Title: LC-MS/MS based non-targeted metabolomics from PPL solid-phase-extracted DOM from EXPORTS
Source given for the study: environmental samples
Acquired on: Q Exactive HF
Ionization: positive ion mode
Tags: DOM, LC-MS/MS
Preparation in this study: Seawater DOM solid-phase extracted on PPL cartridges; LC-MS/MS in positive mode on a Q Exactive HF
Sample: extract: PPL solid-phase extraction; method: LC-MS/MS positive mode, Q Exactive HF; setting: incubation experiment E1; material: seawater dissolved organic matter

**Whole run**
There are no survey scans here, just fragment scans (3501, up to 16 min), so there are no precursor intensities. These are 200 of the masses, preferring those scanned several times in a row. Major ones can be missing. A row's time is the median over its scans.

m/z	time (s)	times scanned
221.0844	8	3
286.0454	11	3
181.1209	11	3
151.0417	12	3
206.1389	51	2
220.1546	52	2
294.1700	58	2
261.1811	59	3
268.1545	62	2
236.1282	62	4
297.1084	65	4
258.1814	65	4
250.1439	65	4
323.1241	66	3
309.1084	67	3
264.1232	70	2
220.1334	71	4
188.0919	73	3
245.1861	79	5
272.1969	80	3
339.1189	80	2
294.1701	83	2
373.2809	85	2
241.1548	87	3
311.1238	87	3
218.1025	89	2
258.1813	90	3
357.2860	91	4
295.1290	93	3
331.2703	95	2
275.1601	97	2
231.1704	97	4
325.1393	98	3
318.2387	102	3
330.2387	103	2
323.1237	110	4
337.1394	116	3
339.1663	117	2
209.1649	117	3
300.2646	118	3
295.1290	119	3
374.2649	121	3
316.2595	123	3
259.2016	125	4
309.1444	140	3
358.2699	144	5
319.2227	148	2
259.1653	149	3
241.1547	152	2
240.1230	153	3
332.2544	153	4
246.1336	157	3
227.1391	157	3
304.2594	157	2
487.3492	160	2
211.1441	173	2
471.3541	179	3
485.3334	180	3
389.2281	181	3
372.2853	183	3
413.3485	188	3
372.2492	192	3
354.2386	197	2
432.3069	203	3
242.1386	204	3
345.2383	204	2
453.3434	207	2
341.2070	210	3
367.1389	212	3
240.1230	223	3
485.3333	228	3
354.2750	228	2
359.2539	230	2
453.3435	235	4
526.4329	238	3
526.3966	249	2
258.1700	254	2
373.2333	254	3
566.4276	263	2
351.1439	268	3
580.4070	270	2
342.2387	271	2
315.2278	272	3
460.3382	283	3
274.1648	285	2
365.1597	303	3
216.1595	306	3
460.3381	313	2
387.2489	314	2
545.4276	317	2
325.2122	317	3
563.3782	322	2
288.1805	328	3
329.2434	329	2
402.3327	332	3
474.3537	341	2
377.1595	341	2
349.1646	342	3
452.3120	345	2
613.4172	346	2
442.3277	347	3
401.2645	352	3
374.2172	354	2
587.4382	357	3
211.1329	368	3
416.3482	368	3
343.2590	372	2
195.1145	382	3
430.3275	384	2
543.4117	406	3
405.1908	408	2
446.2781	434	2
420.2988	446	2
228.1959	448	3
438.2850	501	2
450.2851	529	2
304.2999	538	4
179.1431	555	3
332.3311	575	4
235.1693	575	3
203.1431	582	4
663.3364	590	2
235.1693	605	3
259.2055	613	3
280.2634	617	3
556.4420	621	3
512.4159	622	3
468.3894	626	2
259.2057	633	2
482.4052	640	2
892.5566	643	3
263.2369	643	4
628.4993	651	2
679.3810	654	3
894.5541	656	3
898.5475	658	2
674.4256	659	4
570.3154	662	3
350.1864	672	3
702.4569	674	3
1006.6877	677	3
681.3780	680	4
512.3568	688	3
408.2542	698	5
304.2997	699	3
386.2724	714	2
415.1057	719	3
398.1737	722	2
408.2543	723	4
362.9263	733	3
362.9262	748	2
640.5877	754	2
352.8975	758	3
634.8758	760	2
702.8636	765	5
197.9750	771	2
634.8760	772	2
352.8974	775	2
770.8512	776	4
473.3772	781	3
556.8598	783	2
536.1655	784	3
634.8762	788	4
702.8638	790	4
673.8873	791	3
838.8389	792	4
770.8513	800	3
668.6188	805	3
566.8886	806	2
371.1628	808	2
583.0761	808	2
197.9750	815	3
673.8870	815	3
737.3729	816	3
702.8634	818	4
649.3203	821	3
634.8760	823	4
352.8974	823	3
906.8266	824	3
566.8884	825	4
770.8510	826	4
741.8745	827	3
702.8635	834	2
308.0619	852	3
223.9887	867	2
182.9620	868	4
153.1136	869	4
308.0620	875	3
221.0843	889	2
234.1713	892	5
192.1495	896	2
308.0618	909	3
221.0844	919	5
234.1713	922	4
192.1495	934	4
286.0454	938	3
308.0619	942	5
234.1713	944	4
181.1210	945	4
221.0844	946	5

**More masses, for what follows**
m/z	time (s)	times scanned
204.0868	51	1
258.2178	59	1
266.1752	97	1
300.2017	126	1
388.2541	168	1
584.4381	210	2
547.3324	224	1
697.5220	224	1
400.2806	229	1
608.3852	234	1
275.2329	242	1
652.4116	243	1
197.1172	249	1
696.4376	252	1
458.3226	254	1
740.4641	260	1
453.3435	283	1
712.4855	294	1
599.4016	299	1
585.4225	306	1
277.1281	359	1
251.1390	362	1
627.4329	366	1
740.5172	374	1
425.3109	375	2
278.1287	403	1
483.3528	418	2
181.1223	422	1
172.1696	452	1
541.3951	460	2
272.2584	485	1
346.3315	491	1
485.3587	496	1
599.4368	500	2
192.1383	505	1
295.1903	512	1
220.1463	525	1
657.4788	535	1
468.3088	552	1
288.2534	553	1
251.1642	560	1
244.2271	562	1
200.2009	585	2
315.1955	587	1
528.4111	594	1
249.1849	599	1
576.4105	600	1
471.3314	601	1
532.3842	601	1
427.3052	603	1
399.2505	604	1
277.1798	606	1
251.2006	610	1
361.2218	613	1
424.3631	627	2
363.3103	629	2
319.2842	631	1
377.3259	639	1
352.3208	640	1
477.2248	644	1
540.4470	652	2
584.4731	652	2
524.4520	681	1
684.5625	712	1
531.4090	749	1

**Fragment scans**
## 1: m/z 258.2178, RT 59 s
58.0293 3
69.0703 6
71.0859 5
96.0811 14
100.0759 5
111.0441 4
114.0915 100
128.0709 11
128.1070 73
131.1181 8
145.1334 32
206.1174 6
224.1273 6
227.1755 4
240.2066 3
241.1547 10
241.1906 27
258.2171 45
Tentatively 6-amino-N-[6-(methylamino)-6-oxohexyl]hexanamide, CNC(=O)CCCCCNC(=O)CCCCCN (C13H27N3O2, [M+H]+). (p = 0.55).
Peaks:
69.0703 C5H9+
71.0859 C5H11+
96.0811 C6H10N+
100.0759 C5H10NO+
111.0441 C6H7O2+
114.0915 C6H12NO+
128.0709 C6H10NO2+
128.1070 C7H14NO+
131.1181 C6H15N2O+
145.1334 C7H17N2O+
258.2171 precursor
Possible structures for C13H27N3O2 [M+H]+ (probability):
6-amino-N-[6-(methylamino)-6-oxohexyl]hexanamide, CNC(=O)CCCCCNC(=O)CCCCCN 0.55
none of these 0.45

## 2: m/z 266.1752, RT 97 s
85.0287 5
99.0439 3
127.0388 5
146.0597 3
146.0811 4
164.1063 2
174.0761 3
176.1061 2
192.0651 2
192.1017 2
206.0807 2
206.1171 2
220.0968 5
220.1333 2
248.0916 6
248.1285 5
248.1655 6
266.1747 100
Tentatively Etilefrine pivalate, CCNCC(O)c1cccc(OC(=O)C(C)(C)C)c1 (C15H23NO3, [M+H]+). (p = 0.56).
Peaks:
85.0287 C4H5O2+
99.0439 C5H7O2+
127.0388 C6H7O3+
146.0597 C9H8NO+
146.0811 C6H12NO3+
192.1017 C11H14NO2+ (loss of C4H10O)
220.1333 C13H18NO2+ (loss of C2H6O)
248.1655 C15H22NO2+ (loss of H2O)
266.1747 precursor
Possible structures for C15H23NO3 [M+H]+ (probability):
Etilefrine pivalate, CCNCC(O)c1cccc(OC(=O)C(C)(C)C)c1 0.56
none of these 0.44

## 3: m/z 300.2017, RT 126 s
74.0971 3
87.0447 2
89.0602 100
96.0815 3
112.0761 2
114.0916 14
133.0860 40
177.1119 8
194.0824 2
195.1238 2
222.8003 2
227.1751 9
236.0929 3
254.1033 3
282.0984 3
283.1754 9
[M+NH4]+ of C12H26O7: Hexaethylene glycol, OCCOCCOCCOCCOCCOCCO. (p = 0.91). Likely class: Organooxygen compounds.
Peaks:
89.0602 C4H9O2+ (piece *CCOCCO)
133.0860 C6H13O3+ (piece *CCOCCOCCO)
283.1754 C12H27O7+ (loss of NH3)
Possible structures for C12H26O7 [M+NH4]+ (probability):
Hexaethylene glycol, OCCOCCOCCOCCOCCOCCO 0.91
none of these 0.09

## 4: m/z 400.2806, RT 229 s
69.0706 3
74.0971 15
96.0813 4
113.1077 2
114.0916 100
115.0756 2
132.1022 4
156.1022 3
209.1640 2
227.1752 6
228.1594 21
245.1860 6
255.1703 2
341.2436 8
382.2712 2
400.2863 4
Tentatively 6-[6-(6-acetamidohexanoylamino)hexanoylamino]hexanoic acid, CC(=O)NCCCCCC(=O)NCCCCCC(=O)NCCCCCC(=O)O (C20H37N3O5, [M+H]+). (p = 0.58). Likely class: Fatty Acyls.
Peaks:
74.0971 C4H12N+
114.0916 C6H12NO+
132.1022 C6H14NO2+
227.1752 C12H23N2O2+
228.1594 C12H22NO3+
245.1860 C12H25N2O3+
341.2436 C18H33N2O4+ (loss of C2H5NO)
400.2863 precursor
Possible structures for C20H37N3O5 [M+H]+ (probability):
6-[6-(6-acetamidohexanoylamino)hexanoylamino]hexanoic acid, CC(=O)NCCCCCC(=O)NCCCCCC(=O)NCCCCCC(=O)O 0.58
none of these 0.42

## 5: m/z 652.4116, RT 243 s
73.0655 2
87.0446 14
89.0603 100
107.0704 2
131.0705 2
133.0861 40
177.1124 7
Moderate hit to HO-PEG14-OH, OCCOCCOCCOCCOCCOCCOCCOCCOCCOCCOCCOCCOCCOCCO; C28H58O15 as [M+NH4]+. The formula is firmer than the structure.
Peaks:
73.0655 C4H9O+
87.0446 C4H7O2+
89.0603 C4H9O2+
131.0705 C6H11O3+
133.0861 C6H13O3+
177.1124 C8H17O4+

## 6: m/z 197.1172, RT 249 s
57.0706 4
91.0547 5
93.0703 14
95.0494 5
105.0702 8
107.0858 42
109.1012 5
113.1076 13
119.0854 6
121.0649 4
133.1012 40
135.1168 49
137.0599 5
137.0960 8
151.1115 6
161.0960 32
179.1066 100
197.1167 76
Level 2: Loliolide | C11H16O3 | [M+H]+ | CC1(C)CC(O)CC2(C)OC(=O)C=C12 No standard was run, so an isomer is possible. (Benzofurans).
Peaks:
91.0547 C7H7+
93.0703 C7H9+
95.0494 C6H7O+
105.0702 C8H9+ (loss of C3H8O3)
107.0858 C8H11+ (loss of C3H6O3)
109.1012 C8H13+ (loss of C3H4O3)
119.0854 C9H11+ (loss of C2H6O3)
121.0649 C8H9O+ (loss of C3H8O2)
133.1012 C10H13+ (loss of CH2O2 + H2O)
135.1168 C10H15+ (loss of CH2O3)
137.0599 C8H9O2+ (loss of C3H8O)
137.0960 C9H13O+ (loss of C2H4O2)
151.1115 C10H15O+ (loss of CH2O2)
161.0960 C11H13O+ (loss of 2 H2O)
179.1066 C11H15O2+ (loss of H2O)
197.1167 precursor

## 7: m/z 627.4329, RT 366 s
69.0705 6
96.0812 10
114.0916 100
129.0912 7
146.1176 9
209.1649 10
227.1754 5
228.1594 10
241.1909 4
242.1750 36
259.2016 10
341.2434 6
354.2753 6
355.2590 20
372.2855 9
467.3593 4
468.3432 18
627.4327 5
Tentatively COC(=O)CCCCCNC(=O)CCCCCNC(=O)CCCCCNC(=O)CCCCCNC(=O)CCCCC(=O)OC (C32H58N4O8, [M+H]+). (p = 0.56). Likely class: Fatty Acyls.
Peaks:
69.0705 C5H9+
96.0812 C6H10N+
114.0916 C6H12NO+
129.0912 C7H13O2+
146.1176 C7H16NO2+
209.1649 C12H21N2O+
227.1754 C12H23N2O2+
228.1594 C12H22NO3+
242.1750 C13H24NO3+
259.2016 C13H27N2O3+
341.2434 C18H33N2O4+
354.2753 C19H36N3O3+
355.2590 C19H35N2O4+
468.3432 C25H46N3O5+
627.4327 precursor
Possible structures for C32H58N4O8 [M+H]+ (probability):
COC(=O)CCCCCNC(=O)CCCCCNC(=O)CCCCCNC(=O)CCCCCNC(=O)CCCCC(=O)OC 0.56
none of these 0.44

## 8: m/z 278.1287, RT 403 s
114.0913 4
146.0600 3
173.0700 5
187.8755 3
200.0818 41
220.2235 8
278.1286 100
Likely Coelenteramine, Nc1ncc(-c2ccc(O)cc2)nc1Cc1ccccc1 (C17H15N3O, [M+H]+). (p = 0.82).
Peaks:
146.0600 C9H8NO+
200.0818 C11H10N3O+ (piece *Cc1nc(-c2ccc(O)cc2)cnc1N)
278.1286 precursor
Possible structures for C17H15N3O [M+H]+ (probability):
Coelenteramine, Nc1ncc(-c2ccc(O)cc2)nc1Cc1ccccc1 0.82
none of these 0.18

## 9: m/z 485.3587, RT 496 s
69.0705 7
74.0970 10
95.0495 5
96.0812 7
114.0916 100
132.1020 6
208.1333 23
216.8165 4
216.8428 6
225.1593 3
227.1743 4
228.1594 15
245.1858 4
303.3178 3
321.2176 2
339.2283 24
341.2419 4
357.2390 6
[M+H]+ of C26H48N2O6; a weak lead is O=C(O)CCCCCNC(=O)CCCCCCCCCCCCC(=O)NCCCCCC(=O)O or something close to it. (p = 0.51). Likely class: Fatty Acyls.
Peaks:
69.0705 C5H9+
74.0970 C4H12N+
95.0495 C6H7O+
96.0812 C6H10N+
114.0916 C6H12NO+
132.1020 C6H14NO2+
208.1333 C12H18NO2+
228.1594 C12H22NO3+
339.2283 C18H31N2O4+
357.2390 C18H33N2O5+

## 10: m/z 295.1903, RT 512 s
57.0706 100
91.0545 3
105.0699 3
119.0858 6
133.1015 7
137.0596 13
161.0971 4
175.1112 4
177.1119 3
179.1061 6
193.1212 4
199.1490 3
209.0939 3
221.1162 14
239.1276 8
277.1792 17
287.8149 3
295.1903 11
[M+H]+ of C17H26O4; a weak lead is CC(C)(C)C1=CC(O)(CCC(=O)O)C=C(C(C)(C)C)C1=O or something close to it. (p = 0.58).
Peaks:
57.0706 C4H9+
119.0858 C9H11+
133.1015 C10H13+
137.0596 C8H9O2+
161.0971 C11H13O+
175.1112 C12H15O+
239.1276 C13H19O4+ (loss of C4H8)
295.1903 precursor
Possible structures for C17H26O4 [M+H]+ (probability):
CC(C)(C)C1=CC(O)(CCC(=O)O)C=C(C(C)(C)C)C1=O 0.25
none of these 0.75

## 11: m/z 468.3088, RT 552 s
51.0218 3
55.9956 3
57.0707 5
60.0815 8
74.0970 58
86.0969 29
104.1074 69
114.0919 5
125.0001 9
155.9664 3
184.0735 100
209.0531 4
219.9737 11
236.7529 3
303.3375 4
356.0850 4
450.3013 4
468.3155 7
Lipid: LPC 14:0 (C22H46NO7P, [M+H]+). Branching and the place of the chain on the backbone are not determined.
Peaks:
57.0707 C4H9+
60.0815 C3H10N+
74.0970 C4H12N+
86.0969 C5H12N+
104.1074 C5H14NO+
114.0919 C6H12NO+
125.0001 C2H6O4P+
184.0735 C5H15NO4P+

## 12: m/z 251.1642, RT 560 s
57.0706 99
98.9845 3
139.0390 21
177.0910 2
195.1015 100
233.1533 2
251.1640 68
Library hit: 3,5-Di-Tert-Butyl-4-Hydroxybenzoic Acid; C15H22O3; [M+H]+; CC(C)(C)c1cc(C(=O)O)cc(C(C)(C)C)c1O. (Benzene and substituted derivatives).
Peaks:
57.0706 C4H9+ (piece *C(C)(C)C)
139.0390 C7H7O3+
177.0910 C11H13O2+ (loss of C4H10O)
195.1015 C11H15O3+ (piece *c1cc(C(=O)O)cc(C(C)(C)C)c1O)
233.1533 C15H21O2+ (loss of H2O)
251.1640 precursor

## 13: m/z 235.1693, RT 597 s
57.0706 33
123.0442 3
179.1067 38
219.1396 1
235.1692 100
Likely 3,5-Ditert-butyl-4-hydroxybenzaldehyde, CC(C)(C)c1cc(C=O)cc(C(C)(C)C)c1O (C15H22O2, [M+H]+). (p = 0.88).
Peaks:
57.0706 C4H9+ (piece *C(C)(C)C)
123.0442 C7H7O2+
179.1067 C11H15O2+ (piece *c1cc(C=O)cc(C(C)(C)C)c1O)
235.1692 precursor
Possible structures for C15H22O2 [M+H]+ (probability):
3,5-Ditert-butyl-4-hydroxybenzaldehyde, CC(C)(C)c1cc(C=O)cc(C(C)(C)C)c1O 0.88
3,5-Di-tert-butylsalicylaldehyde, CC(C)(C)c1cc(C=O)c(O)c(C(C)(C)C)c1 0.06
none of these 0.06

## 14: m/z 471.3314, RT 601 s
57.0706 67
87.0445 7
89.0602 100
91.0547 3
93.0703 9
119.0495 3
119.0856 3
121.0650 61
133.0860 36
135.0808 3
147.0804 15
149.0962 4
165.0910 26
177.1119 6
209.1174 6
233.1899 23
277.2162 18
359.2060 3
Likely CC(C)(C)CC(C)(C)c1ccc(OCCOCCOCCOCCOCCOCCO)cc1 (C26H46O7, [M+H]+). (p = 0.77). Likely class: Benzene and substituted derivatives.
Peaks:
57.0706 C4H9+ (piece *C(C)(C)C)
87.0445 C4H7O2+
93.0703 C7H9+
121.0650 C8H9O+
147.0804 C10H11O+
165.0910 C10H13O2+
209.1174 C12H17O3+
233.1899 C16H25O+ (piece *CCOc1ccc(C(C)(C)CC(C)(C)C)cc1)
277.2162 C18H29O2+ (piece *CCOCCOc1ccc(C(C)(C)CC(C)(C)C)cc1)
Possible structures for C26H46O7 [M+H]+ (probability):
CC(C)(C)CC(C)(C)c1ccc(OCCOCCOCCOCCOCCOCCO)cc1 0.77
none of these 0.23

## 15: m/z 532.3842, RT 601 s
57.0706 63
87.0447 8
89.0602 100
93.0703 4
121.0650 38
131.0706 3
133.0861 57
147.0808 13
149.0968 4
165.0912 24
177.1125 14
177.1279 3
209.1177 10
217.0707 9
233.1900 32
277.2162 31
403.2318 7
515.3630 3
Likely CC(C)(C)CC(C)(C)c1ccc(OCCOCCOCCOCCOCCOCCOCCO)cc1 (C28H50O8, [M+NH4]+). (p = 0.77). Likely class: Benzene and substituted derivatives.
Peaks:
57.0706 C4H9+ (piece *C(C)(C)C)
87.0447 C4H7O2+
121.0650 C8H9O+
147.0808 C10H11O+
165.0912 C10H13O2+
209.1177 C12H17O3+
217.0707 C9H13O6+
233.1900 C16H25O+ (piece *CCOc1ccc(C(C)(C)CC(C)(C)C)cc1)
277.2162 C18H29O2+ (piece *CCOCCOc1ccc(C(C)(C)CC(C)(C)C)cc1)
Possible structures for C28H50O8 [M+NH4]+ (probability):
CC(C)(C)CC(C)(C)c1ccc(OCCOCCOCCOCCOCCOCCOCCO)cc1 0.77
none of these 0.23

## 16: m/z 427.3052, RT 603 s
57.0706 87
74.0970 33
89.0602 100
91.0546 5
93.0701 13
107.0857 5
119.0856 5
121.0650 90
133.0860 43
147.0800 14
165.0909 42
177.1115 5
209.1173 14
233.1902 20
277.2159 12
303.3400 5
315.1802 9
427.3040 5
Likely CC(C)(C)CC(C)(C)c1ccc(OCCOCCOCCOCCOCCO)cc1 (C24H42O6, [M+H]+). (p = 0.70). Likely class: Benzene and substituted derivatives.
Peaks:
57.0706 C4H9+ (piece *C(C)(C)C)
91.0546 C7H7+
93.0701 C7H9+
107.0857 C8H11+
119.0856 C9H11+
121.0650 C8H9O+
147.0800 C10H11O+
165.0909 C10H13O2+
209.1173 C12H17O3+
233.1902 C16H25O+ (piece *CCOc1ccc(C(C)(C)CC(C)(C)C)cc1)
315.1802 C16H27O6+ (piece *c1ccc(OCCOCCOCCOCCOCCO)cc1)
427.3040 precursor
Possible structures for C24H42O6 [M+H]+ (probability):
CC(C)(C)CC(C)(C)c1ccc(OCCOCCOCCOCCOCCO)cc1 0.70
none of these 0.30

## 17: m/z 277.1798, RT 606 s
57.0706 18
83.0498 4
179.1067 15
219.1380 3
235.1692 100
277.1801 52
[M+H]+ of C17H24O3; a weak lead is (2,6-ditert-butyl-4-formylphenyl) acetate, CC(=O)Oc1c(C(C)(C)C)cc(C=O)cc1C(C)(C)C or something close to it. (p = 0.51).
Peaks:
57.0706 C4H9+
179.1067 C11H15O2+ (loss of C6H10O)
235.1692 C15H23O2+ (loss of C2H2O)
277.1801 precursor
Possible structures for C17H24O3 [M+H]+ (probability):
(2,6-ditert-butyl-4-formylphenyl) acetate, CC(=O)Oc1c(C(C)(C)C)cc(C=O)cc1C(C)(C)C 0.38
(2,4-ditert-butyl-6-formylphenyl) acetate, CC(=O)Oc1c(C=O)cc(C(C)(C)C)cc1C(C)(C)C 0.05
(3,6-ditert-butyl-2-formylphenyl) acetate, CC(=O)Oc1c(C(C)(C)C)ccc(C(C)(C)C)c1C=O 0.03
CC(=O)OC=C1C=C(C(C)(C)C)C(=O)C(C(C)(C)C)=C1 0.03
none of these 0.51

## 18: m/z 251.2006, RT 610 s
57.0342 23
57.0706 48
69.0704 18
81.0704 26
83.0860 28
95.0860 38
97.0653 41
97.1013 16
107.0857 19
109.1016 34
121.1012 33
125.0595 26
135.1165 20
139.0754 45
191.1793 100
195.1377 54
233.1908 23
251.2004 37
Likely Sclareolide, CC1(C)CCCC2(C)C1CCC1(C)OC(=O)CC12 (C16H26O2, [M+H]+). (p = 0.77).
Peaks:
57.0342 C3H5O+
57.0706 C4H9+
69.0704 C5H9+
81.0704 C6H9+
83.0860 C6H11+
95.0860 C7H11+
97.0653 C6H9O+
97.1013 C7H13+
107.0857 C8H11+
109.1016 C8H13+
121.1012 C9H13+
125.0595 C7H9O2+
135.1165 C10H15+
139.0754 C8H11O2+
191.1793 C14H23+ (loss of C2H4O2)
195.1377 C12H19O2+ (loss of C4H8)
233.1908 C16H25O+ (loss of H2O)
251.2004 precursor
Possible structures for C16H26O2 [M+H]+ (probability):
Sclareolide, CC1(C)CCCC2(C)C1CCC1(C)OC(=O)CC12 0.77
none of these 0.23

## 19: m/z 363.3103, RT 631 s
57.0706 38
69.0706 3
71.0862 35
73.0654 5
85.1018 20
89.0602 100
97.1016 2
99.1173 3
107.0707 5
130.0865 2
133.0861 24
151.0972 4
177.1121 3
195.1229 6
Level 2: 3,6,9,12-Tetraoxatetracosan-1-ol | C20H42O5 | [M+H]+ | CCCCCCCCCCCCOCCOCCOCCOCCO Chain, branch and double-bond positions are not determined.
Peaks:
57.0706 C4H9+
69.0706 C5H9+
71.0862 C5H11+
73.0654 C4H9O+
85.1018 C6H13+
97.1016 C7H13+
99.1173 C7H15+
107.0707 C4H11O3+
151.0972 C6H15O4+
195.1229 C8H19O5+

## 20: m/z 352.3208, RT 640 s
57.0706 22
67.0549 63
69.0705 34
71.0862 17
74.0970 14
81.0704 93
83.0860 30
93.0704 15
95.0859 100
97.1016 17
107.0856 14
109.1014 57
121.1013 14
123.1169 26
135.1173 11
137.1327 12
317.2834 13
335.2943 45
Tentatively the lipid FA 22:3 (C22H38O2, [M+NH4]+). (p = 0.50).
Peaks:
57.0706 C4H9+
67.0549 C5H7+
69.0705 C5H9+
71.0862 C5H11+
81.0704 C6H9+
83.0860 C6H11+
93.0704 C7H9+
95.0859 C7H11+
97.1016 C7H13+
107.0856 C8H11+
109.1014 C8H13+
121.1013 C9H13+
123.1169 C9H15+
135.1173 C10H15+
137.1327 C10H17+
335.2943 C22H39O2+ (loss of NH3)

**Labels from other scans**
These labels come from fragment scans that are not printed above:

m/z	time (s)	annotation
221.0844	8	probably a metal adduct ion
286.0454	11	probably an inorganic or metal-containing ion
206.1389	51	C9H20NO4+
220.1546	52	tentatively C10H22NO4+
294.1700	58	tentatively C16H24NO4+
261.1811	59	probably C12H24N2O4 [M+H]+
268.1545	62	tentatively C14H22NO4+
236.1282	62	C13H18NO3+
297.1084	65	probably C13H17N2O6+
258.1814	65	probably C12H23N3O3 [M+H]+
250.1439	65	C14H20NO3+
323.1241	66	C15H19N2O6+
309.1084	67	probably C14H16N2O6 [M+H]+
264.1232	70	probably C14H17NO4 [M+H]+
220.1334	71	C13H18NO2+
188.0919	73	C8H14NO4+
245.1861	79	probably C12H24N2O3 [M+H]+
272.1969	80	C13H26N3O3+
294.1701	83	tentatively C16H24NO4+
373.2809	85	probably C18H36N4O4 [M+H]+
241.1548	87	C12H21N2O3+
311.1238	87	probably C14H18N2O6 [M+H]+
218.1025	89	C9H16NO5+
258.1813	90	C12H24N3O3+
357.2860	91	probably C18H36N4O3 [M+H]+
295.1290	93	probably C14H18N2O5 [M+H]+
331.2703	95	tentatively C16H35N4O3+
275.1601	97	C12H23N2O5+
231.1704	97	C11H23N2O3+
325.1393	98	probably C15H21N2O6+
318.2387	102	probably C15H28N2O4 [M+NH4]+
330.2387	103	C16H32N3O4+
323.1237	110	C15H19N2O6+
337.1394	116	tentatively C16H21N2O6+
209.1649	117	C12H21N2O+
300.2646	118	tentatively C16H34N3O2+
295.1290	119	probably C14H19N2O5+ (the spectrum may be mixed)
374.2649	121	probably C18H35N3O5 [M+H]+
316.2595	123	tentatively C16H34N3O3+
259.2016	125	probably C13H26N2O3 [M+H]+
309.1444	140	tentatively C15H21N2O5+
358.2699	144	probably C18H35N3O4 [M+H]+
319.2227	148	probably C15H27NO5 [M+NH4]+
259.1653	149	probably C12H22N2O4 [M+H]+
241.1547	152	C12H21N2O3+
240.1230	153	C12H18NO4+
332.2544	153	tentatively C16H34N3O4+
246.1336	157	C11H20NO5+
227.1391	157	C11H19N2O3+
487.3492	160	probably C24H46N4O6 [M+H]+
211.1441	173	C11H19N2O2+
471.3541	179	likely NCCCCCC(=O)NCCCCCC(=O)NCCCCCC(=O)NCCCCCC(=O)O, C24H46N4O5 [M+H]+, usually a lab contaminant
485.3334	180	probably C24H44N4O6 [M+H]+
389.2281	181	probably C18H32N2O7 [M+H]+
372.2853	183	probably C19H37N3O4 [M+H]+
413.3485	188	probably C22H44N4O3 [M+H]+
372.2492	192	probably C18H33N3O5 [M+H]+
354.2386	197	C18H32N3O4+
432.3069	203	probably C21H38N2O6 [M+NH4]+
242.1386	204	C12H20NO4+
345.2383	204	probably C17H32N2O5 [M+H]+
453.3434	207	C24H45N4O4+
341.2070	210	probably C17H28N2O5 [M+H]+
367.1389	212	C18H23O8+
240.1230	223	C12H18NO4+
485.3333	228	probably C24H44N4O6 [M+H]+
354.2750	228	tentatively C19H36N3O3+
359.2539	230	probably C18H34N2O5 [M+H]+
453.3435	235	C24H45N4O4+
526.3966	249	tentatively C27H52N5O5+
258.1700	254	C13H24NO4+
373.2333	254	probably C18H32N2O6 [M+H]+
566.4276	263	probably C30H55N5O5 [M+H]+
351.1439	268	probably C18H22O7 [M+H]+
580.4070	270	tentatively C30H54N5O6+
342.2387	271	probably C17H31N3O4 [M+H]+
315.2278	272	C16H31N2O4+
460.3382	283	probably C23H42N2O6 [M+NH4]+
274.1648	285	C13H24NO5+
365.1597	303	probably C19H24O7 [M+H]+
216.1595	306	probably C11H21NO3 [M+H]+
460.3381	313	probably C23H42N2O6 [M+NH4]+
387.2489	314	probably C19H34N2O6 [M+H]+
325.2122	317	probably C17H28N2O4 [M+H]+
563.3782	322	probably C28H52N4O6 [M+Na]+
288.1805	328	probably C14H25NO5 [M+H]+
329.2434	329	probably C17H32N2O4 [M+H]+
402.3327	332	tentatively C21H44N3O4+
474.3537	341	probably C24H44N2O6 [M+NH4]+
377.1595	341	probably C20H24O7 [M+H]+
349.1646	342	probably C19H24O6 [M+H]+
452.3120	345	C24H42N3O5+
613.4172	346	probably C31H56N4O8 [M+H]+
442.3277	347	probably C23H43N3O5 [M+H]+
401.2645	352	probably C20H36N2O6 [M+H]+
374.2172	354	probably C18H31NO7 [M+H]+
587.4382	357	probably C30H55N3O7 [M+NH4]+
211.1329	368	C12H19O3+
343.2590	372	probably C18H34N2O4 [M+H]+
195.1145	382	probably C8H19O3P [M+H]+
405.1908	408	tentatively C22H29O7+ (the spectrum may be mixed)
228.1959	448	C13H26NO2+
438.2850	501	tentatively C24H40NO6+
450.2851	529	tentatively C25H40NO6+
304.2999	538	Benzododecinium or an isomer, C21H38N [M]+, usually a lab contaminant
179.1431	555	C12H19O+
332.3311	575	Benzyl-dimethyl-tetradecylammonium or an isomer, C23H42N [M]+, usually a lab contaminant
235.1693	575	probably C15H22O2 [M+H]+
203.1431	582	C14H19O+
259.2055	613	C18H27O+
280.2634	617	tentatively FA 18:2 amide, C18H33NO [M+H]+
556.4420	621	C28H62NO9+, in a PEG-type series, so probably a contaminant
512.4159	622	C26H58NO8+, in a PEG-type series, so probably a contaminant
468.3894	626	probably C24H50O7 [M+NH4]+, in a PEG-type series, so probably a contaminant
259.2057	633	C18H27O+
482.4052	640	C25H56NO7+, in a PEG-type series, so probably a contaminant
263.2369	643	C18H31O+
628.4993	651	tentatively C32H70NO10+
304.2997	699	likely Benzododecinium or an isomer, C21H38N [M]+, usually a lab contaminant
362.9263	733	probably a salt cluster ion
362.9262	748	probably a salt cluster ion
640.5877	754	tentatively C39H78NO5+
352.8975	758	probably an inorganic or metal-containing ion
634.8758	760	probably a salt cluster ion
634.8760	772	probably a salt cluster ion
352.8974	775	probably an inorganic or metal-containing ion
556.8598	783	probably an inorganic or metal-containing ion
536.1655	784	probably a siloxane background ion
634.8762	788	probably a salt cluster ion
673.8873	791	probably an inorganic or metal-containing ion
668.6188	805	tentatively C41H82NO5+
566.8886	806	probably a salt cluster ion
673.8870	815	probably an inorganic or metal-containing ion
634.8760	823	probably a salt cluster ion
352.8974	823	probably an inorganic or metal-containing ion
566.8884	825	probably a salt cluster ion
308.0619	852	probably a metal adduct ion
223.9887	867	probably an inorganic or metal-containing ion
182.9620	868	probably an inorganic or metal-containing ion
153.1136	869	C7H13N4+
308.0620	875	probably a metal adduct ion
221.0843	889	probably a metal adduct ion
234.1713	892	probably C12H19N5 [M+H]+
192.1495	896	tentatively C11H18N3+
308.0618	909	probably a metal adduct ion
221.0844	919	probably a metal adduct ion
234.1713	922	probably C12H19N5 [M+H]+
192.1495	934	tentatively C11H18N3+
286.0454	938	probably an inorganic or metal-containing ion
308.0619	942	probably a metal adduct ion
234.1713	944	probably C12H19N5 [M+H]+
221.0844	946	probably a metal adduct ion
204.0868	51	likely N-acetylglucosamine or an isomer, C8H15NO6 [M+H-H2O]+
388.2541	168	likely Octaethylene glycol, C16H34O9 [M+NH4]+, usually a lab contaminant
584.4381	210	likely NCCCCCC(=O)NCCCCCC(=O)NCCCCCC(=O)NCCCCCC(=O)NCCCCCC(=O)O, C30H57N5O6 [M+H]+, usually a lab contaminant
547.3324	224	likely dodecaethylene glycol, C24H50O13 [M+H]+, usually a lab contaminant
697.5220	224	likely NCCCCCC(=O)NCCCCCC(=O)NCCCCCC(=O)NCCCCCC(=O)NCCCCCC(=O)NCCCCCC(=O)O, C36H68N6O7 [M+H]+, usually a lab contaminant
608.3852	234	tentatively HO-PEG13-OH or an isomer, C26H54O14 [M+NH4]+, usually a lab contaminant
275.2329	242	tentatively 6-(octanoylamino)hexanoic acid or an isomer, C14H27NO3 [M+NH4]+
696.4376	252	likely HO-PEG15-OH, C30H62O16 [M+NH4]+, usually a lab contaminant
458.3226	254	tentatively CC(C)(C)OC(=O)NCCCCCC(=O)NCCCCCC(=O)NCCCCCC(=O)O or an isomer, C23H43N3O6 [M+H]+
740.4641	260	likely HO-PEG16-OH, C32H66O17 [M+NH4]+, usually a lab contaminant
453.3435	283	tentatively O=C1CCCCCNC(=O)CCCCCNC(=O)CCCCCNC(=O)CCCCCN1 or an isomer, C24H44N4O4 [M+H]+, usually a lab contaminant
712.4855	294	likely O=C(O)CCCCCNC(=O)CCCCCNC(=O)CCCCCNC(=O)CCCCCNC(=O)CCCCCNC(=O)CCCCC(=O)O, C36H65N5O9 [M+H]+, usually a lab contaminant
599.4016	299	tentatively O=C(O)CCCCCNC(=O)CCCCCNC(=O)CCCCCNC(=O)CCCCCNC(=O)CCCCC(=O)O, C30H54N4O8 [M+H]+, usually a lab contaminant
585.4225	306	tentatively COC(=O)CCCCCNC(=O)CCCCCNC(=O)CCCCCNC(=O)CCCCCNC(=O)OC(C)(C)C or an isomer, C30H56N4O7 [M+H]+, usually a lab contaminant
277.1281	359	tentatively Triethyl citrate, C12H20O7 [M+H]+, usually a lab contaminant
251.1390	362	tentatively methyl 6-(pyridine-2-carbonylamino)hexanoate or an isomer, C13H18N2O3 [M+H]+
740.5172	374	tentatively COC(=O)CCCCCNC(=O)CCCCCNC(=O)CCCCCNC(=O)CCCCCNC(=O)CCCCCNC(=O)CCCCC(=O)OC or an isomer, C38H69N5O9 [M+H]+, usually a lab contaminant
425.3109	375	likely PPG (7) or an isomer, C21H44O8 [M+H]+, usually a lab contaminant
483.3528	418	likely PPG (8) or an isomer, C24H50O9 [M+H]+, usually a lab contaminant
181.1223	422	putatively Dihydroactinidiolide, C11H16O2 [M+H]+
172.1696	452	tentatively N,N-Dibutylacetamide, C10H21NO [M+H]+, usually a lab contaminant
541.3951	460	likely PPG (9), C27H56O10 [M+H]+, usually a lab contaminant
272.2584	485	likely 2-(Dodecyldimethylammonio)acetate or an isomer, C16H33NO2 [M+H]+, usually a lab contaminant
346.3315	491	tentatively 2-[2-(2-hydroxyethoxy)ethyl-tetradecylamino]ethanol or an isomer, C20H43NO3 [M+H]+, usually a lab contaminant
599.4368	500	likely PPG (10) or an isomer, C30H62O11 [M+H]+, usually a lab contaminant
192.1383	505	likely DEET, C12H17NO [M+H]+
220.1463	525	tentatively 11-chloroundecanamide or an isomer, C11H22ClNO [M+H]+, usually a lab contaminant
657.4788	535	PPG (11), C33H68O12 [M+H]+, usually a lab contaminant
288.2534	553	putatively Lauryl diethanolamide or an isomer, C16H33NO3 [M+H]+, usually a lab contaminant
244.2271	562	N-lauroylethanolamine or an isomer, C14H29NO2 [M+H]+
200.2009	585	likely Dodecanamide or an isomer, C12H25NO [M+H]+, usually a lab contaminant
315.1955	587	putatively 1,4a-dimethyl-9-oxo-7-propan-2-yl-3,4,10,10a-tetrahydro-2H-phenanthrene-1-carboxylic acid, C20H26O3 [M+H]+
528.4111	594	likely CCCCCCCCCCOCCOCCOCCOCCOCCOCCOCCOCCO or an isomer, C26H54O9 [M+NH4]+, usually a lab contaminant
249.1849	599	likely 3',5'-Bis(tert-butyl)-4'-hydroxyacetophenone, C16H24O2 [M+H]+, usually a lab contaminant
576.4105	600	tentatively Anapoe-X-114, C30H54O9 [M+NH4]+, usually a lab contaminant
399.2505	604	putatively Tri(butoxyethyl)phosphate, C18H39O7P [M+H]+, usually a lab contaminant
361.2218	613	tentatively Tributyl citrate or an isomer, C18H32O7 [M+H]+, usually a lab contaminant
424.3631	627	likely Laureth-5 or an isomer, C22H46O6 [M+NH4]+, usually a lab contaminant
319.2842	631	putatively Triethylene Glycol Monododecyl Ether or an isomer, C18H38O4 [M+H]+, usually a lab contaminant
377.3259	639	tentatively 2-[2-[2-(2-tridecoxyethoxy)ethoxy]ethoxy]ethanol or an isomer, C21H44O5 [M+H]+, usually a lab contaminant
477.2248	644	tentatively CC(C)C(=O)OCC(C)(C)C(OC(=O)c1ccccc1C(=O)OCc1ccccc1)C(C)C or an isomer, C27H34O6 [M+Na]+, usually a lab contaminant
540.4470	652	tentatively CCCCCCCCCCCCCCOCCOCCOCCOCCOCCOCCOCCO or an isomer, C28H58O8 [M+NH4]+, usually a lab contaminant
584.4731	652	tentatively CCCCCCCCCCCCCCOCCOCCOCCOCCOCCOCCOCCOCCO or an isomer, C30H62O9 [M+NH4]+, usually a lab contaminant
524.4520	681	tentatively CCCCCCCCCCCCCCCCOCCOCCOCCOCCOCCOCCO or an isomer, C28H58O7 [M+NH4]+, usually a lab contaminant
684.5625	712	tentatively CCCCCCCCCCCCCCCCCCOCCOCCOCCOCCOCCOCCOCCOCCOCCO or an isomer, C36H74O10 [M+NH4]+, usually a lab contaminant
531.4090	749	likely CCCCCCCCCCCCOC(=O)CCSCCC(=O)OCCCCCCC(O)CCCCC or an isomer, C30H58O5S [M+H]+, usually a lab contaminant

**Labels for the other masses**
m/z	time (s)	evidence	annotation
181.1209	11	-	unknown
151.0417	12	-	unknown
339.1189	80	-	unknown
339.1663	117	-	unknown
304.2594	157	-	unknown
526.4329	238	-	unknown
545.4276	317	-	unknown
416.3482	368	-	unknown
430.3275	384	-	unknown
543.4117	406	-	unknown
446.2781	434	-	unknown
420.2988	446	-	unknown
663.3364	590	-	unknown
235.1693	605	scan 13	likely 3,5-Ditert-butyl-4-hydroxybenzaldehyde, C15H22O2 [M+H]+, usually a lab contaminant
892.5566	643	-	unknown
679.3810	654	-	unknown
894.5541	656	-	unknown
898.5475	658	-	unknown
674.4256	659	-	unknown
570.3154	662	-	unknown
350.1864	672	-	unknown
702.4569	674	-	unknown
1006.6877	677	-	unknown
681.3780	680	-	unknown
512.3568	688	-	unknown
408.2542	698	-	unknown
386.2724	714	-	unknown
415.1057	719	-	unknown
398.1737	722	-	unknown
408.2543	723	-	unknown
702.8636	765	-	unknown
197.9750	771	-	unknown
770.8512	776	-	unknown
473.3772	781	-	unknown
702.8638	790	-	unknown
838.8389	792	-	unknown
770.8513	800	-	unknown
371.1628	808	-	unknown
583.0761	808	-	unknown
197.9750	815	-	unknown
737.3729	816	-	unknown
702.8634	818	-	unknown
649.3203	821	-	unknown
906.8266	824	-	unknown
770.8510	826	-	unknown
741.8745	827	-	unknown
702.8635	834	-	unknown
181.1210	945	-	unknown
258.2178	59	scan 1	tentatively 6-amino-N-[6-(methylamino)-6-oxohexyl]hexanamide, C13H27N3O2 [M+H]+, usually a lab contaminant
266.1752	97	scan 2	tentatively Etilefrine pivalate, C15H23NO3 [M+H]+
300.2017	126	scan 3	Hexaethylene glycol, C12H26O7 [M+NH4]+, usually a lab contaminant
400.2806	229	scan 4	tentatively 6-[6-(6-acetamidohexanoylamino)hexanoylamino]hexanoic acid, C20H37N3O5 [M+H]+, usually a lab contaminant
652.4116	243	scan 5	tentatively HO-PEG14-OH or an isomer, C28H58O15 [M+NH4]+, usually a lab contaminant
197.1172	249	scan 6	putatively Loliolide, C11H16O3 [M+H]+
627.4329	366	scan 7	tentatively COC(=O)CCCCCNC(=O)CCCCCNC(=O)CCCCCNC(=O)CCCCCNC(=O)CCCCC(=O)OC, C32H58N4O8 [M+H]+, usually a lab contaminant
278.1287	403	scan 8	likely Coelenteramine, C17H15N3O [M+H]+
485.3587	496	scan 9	tentatively O=C(O)CCCCCNC(=O)CCCCCCCCCCCCC(=O)NCCCCCC(=O)O or an isomer, C26H48N2O6 [M+H]+, usually a lab contaminant
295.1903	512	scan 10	tentatively CC(C)(C)C1=CC(O)(CCC(=O)O)C=C(C(C)(C)C)C1=O or an isomer, C17H26O4 [M+H]+, usually a lab contaminant
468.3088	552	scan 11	LPC 14:0, C22H46NO7P [M+H]+
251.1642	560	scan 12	putatively 3,5-Di-Tert-Butyl-4-Hydroxybenzoic Acid, C15H22O3 [M+H]+, usually a lab contaminant
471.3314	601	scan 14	likely CC(C)(C)CC(C)(C)c1ccc(OCCOCCOCCOCCOCCOCCO)cc1, C26H46O7 [M+H]+, usually a lab contaminant
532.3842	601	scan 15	likely CC(C)(C)CC(C)(C)c1ccc(OCCOCCOCCOCCOCCOCCOCCO)cc1, C28H50O8 [M+NH4]+, usually a lab contaminant
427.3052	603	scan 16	likely CC(C)(C)CC(C)(C)c1ccc(OCCOCCOCCOCCOCCO)cc1, C24H42O6 [M+H]+, usually a lab contaminant
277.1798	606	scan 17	tentatively (2,6-ditert-butyl-4-formylphenyl) acetate or an isomer, C17H24O3 [M+H]+, usually a lab contaminant
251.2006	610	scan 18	likely Sclareolide, C16H26O2 [M+H]+
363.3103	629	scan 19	putatively 3,6,9,12-Tetraoxatetracosan-1-ol or an isomer, C20H42O5 [M+H]+, usually a lab contaminant
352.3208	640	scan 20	tentatively FA 22:3, C22H38O2 [M+NH4]+

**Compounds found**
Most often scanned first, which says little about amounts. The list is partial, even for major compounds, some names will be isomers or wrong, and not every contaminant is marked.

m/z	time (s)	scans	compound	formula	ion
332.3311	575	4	Benzyl-dimethyl-tetradecylammonium or an isomer, usually a lab contaminant	C23H42N	[M]+
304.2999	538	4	Benzododecinium or an isomer, usually a lab contaminant	C21H38N	[M]+
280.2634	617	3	tentatively FA 18:2 amide	C18H33NO	[M+H]+
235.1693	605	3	likely 3,5-Ditert-butyl-4-hydroxybenzaldehyde, usually a lab contaminant	C15H22O2	[M+H]+
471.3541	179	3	likely NCCCCCC(=O)NCCCCCC(=O)NCCCCCC(=O)NCCCCCC(=O)O, usually a lab contaminant	C24H46N4O5	[M+H]+
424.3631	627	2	likely Laureth-5 or an isomer, usually a lab contaminant	C22H46O6	[M+NH4]+
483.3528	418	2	likely PPG (8) or an isomer, usually a lab contaminant	C24H50O9	[M+H]+
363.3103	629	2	putatively 3,6,9,12-Tetraoxatetracosan-1-ol or an isomer, usually a lab contaminant	C20H42O5	[M+H]+
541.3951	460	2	likely PPG (9), usually a lab contaminant	C27H56O10	[M+H]+
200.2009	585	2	likely Dodecanamide or an isomer, usually a lab contaminant	C12H25NO	[M+H]+
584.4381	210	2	likely NCCCCCC(=O)NCCCCCC(=O)NCCCCCC(=O)NCCCCCC(=O)NCCCCCC(=O)O, usually a lab contaminant	C30H57N5O6	[M+H]+
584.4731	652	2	tentatively CCCCCCCCCCCCCCOCCOCCOCCOCCOCCOCCOCCOCCO or an isomer, usually a lab contaminant	C30H62O9	[M+NH4]+
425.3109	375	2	likely PPG (7) or an isomer, usually a lab contaminant	C21H44O8	[M+H]+
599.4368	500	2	likely PPG (10) or an isomer, usually a lab contaminant	C30H62O11	[M+H]+
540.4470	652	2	tentatively CCCCCCCCCCCCCCOCCOCCOCCOCCOCCOCCOCCO or an isomer, usually a lab contaminant	C28H58O8	[M+NH4]+
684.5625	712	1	tentatively CCCCCCCCCCCCCCCCCCOCCOCCOCCOCCOCCOCCOCCOCCOCCO or an isomer, usually a lab contaminant	C36H74O10	[M+NH4]+
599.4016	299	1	tentatively O=C(O)CCCCCNC(=O)CCCCCNC(=O)CCCCCNC(=O)CCCCCNC(=O)CCCCC(=O)O, usually a lab contaminant	C30H54N4O8	[M+H]+
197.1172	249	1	putatively Loliolide	C11H16O3	[M+H]+
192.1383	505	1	likely DEET	C12H17NO	[M+H]+
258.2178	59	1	tentatively 6-amino-N-[6-(methylamino)-6-oxohexyl]hexanamide, usually a lab contaminant	C13H27N3O2	[M+H]+
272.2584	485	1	likely 2-(Dodecyldimethylammonio)acetate or an isomer, usually a lab contaminant	C16H33NO2	[M+H]+
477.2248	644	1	tentatively CC(C)C(=O)OCC(C)(C)C(OC(=O)c1ccccc1C(=O)OCc1ccccc1)C(C)C or an isomer, usually a lab contaminant	C27H34O6	[M+Na]+
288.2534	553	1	putatively Lauryl diethanolamide or an isomer, usually a lab contaminant	C16H33NO3	[M+H]+
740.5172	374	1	tentatively COC(=O)CCCCCNC(=O)CCCCCNC(=O)CCCCCNC(=O)CCCCCNC(=O)CCCCCNC(=O)CCCCC(=O)OC or an isomer, usually a lab contaminant	C38H69N5O9	[M+H]+
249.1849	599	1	likely 3',5'-Bis(tert-butyl)-4'-hydroxyacetophenone, usually a lab contaminant	C16H24O2	[M+H]+
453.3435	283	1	tentatively O=C1CCCCCNC(=O)CCCCCNC(=O)CCCCCNC(=O)CCCCCN1 or an isomer, usually a lab contaminant	C24H44N4O4	[M+H]+
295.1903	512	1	tentatively CC(C)(C)C1=CC(O)(CCC(=O)O)C=C(C(C)(C)C)C1=O or an isomer, usually a lab contaminant	C17H26O4	[M+H]+
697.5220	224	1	likely NCCCCCC(=O)NCCCCCC(=O)NCCCCCC(=O)NCCCCCC(=O)NCCCCCC(=O)NCCCCCC(=O)O, usually a lab contaminant	C36H68N6O7	[M+H]+
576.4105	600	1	tentatively Anapoe-X-114, usually a lab contaminant	C30H54O9	[M+NH4]+
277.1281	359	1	tentatively Triethyl citrate, usually a lab contaminant	C12H20O7	[M+H]+
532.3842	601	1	likely CC(C)(C)CC(C)(C)c1ccc(OCCOCCOCCOCCOCCOCCOCCO)cc1, usually a lab contaminant	C28H50O8	[M+NH4]+
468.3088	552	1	LPC 14:0	C22H46NO7P	[M+H]+
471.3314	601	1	likely CC(C)(C)CC(C)(C)c1ccc(OCCOCCOCCOCCOCCOCCO)cc1, usually a lab contaminant	C26H46O7	[M+H]+
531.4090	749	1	likely CCCCCCCCCCCCOC(=O)CCSCCC(=O)OCCCCCCC(O)CCCCC or an isomer, usually a lab contaminant	C30H58O5S	[M+H]+
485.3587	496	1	tentatively O=C(O)CCCCCNC(=O)CCCCCCCCCCCCC(=O)NCCCCCC(=O)O or an isomer, usually a lab contaminant	C26H48N2O6	[M+H]+
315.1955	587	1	putatively 1,4a-dimethyl-9-oxo-7-propan-2-yl-3,4,10,10a-tetrahydro-2H-phenanthrene-1-carboxylic acid	C20H26O3	[M+H]+
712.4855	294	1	likely O=C(O)CCCCCNC(=O)CCCCCNC(=O)CCCCCNC(=O)CCCCCNC(=O)CCCCCNC(=O)CCCCC(=O)O, usually a lab contaminant	C36H65N5O9	[M+H]+
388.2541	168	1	likely Octaethylene glycol, usually a lab contaminant	C16H34O9	[M+NH4]+
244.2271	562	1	N-lauroylethanolamine or an isomer	C14H29NO2	[M+H]+
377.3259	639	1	tentatively 2-[2-[2-(2-tridecoxyethoxy)ethoxy]ethoxy]ethanol or an isomer, usually a lab contaminant	C21H44O5	[M+H]+
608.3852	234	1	tentatively HO-PEG13-OH or an isomer, usually a lab contaminant	C26H54O14	[M+NH4]+
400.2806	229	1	tentatively 6-[6-(6-acetamidohexanoylamino)hexanoylamino]hexanoic acid, usually a lab contaminant	C20H37N3O5	[M+H]+
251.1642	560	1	putatively 3,5-Di-Tert-Butyl-4-Hydroxybenzoic Acid, usually a lab contaminant	C15H22O3	[M+H]+
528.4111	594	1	likely CCCCCCCCCCOCCOCCOCCOCCOCCOCCOCCOCCO or an isomer, usually a lab contaminant	C26H54O9	[M+NH4]+
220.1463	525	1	tentatively 11-chloroundecanamide or an isomer, usually a lab contaminant	C11H22ClNO	[M+H]+
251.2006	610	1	likely Sclareolide	C16H26O2	[M+H]+
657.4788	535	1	PPG (11), usually a lab contaminant	C33H68O12	[M+H]+
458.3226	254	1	tentatively CC(C)(C)OC(=O)NCCCCCC(=O)NCCCCCC(=O)NCCCCCC(=O)O or an isomer	C23H43N3O6	[M+H]+
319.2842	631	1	putatively Triethylene Glycol Monododecyl Ether or an isomer, usually a lab contaminant	C18H38O4	[M+H]+
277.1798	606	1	tentatively (2,6-ditert-butyl-4-formylphenyl) acetate or an isomer, usually a lab contaminant	C17H24O3	[M+H]+
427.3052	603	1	likely CC(C)(C)CC(C)(C)c1ccc(OCCOCCOCCOCCOCCO)cc1, usually a lab contaminant	C24H42O6	[M+H]+
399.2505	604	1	putatively Tri(butoxyethyl)phosphate, usually a lab contaminant	C18H39O7P	[M+H]+
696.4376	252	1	likely HO-PEG15-OH, usually a lab contaminant	C30H62O16	[M+NH4]+
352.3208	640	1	tentatively FA 22:3	C22H38O2	[M+NH4]+
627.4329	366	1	tentatively COC(=O)CCCCCNC(=O)CCCCCNC(=O)CCCCCNC(=O)CCCCCNC(=O)CCCCC(=O)OC, usually a lab contaminant	C32H58N4O8	[M+H]+
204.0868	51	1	likely N-acetylglucosamine or an isomer	C8H15NO6	[M+H-H2O]+
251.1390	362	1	tentatively methyl 6-(pyridine-2-carbonylamino)hexanoate or an isomer	C13H18N2O3	[M+H]+
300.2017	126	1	Hexaethylene glycol, usually a lab contaminant	C12H26O7	[M+NH4]+
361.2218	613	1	tentatively Tributyl citrate or an isomer, usually a lab contaminant	C18H32O7	[M+H]+
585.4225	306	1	tentatively COC(=O)CCCCCNC(=O)CCCCCNC(=O)CCCCCNC(=O)CCCCCNC(=O)OC(C)(C)C or an isomer, usually a lab contaminant	C30H56N4O7	[M+H]+
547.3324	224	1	likely dodecaethylene glycol, usually a lab contaminant	C24H50O13	[M+H]+
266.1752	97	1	tentatively Etilefrine pivalate	C15H23NO3	[M+H]+
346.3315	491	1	tentatively 2-[2-(2-hydroxyethoxy)ethyl-tetradecylamino]ethanol or an isomer, usually a lab contaminant	C20H43NO3	[M+H]+
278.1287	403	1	likely Coelenteramine	C17H15N3O	[M+H]+
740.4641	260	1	likely HO-PEG16-OH, usually a lab contaminant	C32H66O17	[M+NH4]+
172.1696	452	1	tentatively N,N-Dibutylacetamide, usually a lab contaminant	C10H21NO	[M+H]+
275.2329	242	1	tentatively 6-(octanoylamino)hexanoic acid or an isomer	C14H27NO3	[M+NH4]+
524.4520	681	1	tentatively CCCCCCCCCCCCCCCCOCCOCCOCCOCCOCCOCCO or an isomer, usually a lab contaminant	C28H58O7	[M+NH4]+
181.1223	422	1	putatively Dihydroactinidiolide	C11H16O2	[M+H]+
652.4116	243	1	tentatively HO-PEG14-OH or an isomer, usually a lab contaminant	C28H58O15	[M+NH4]+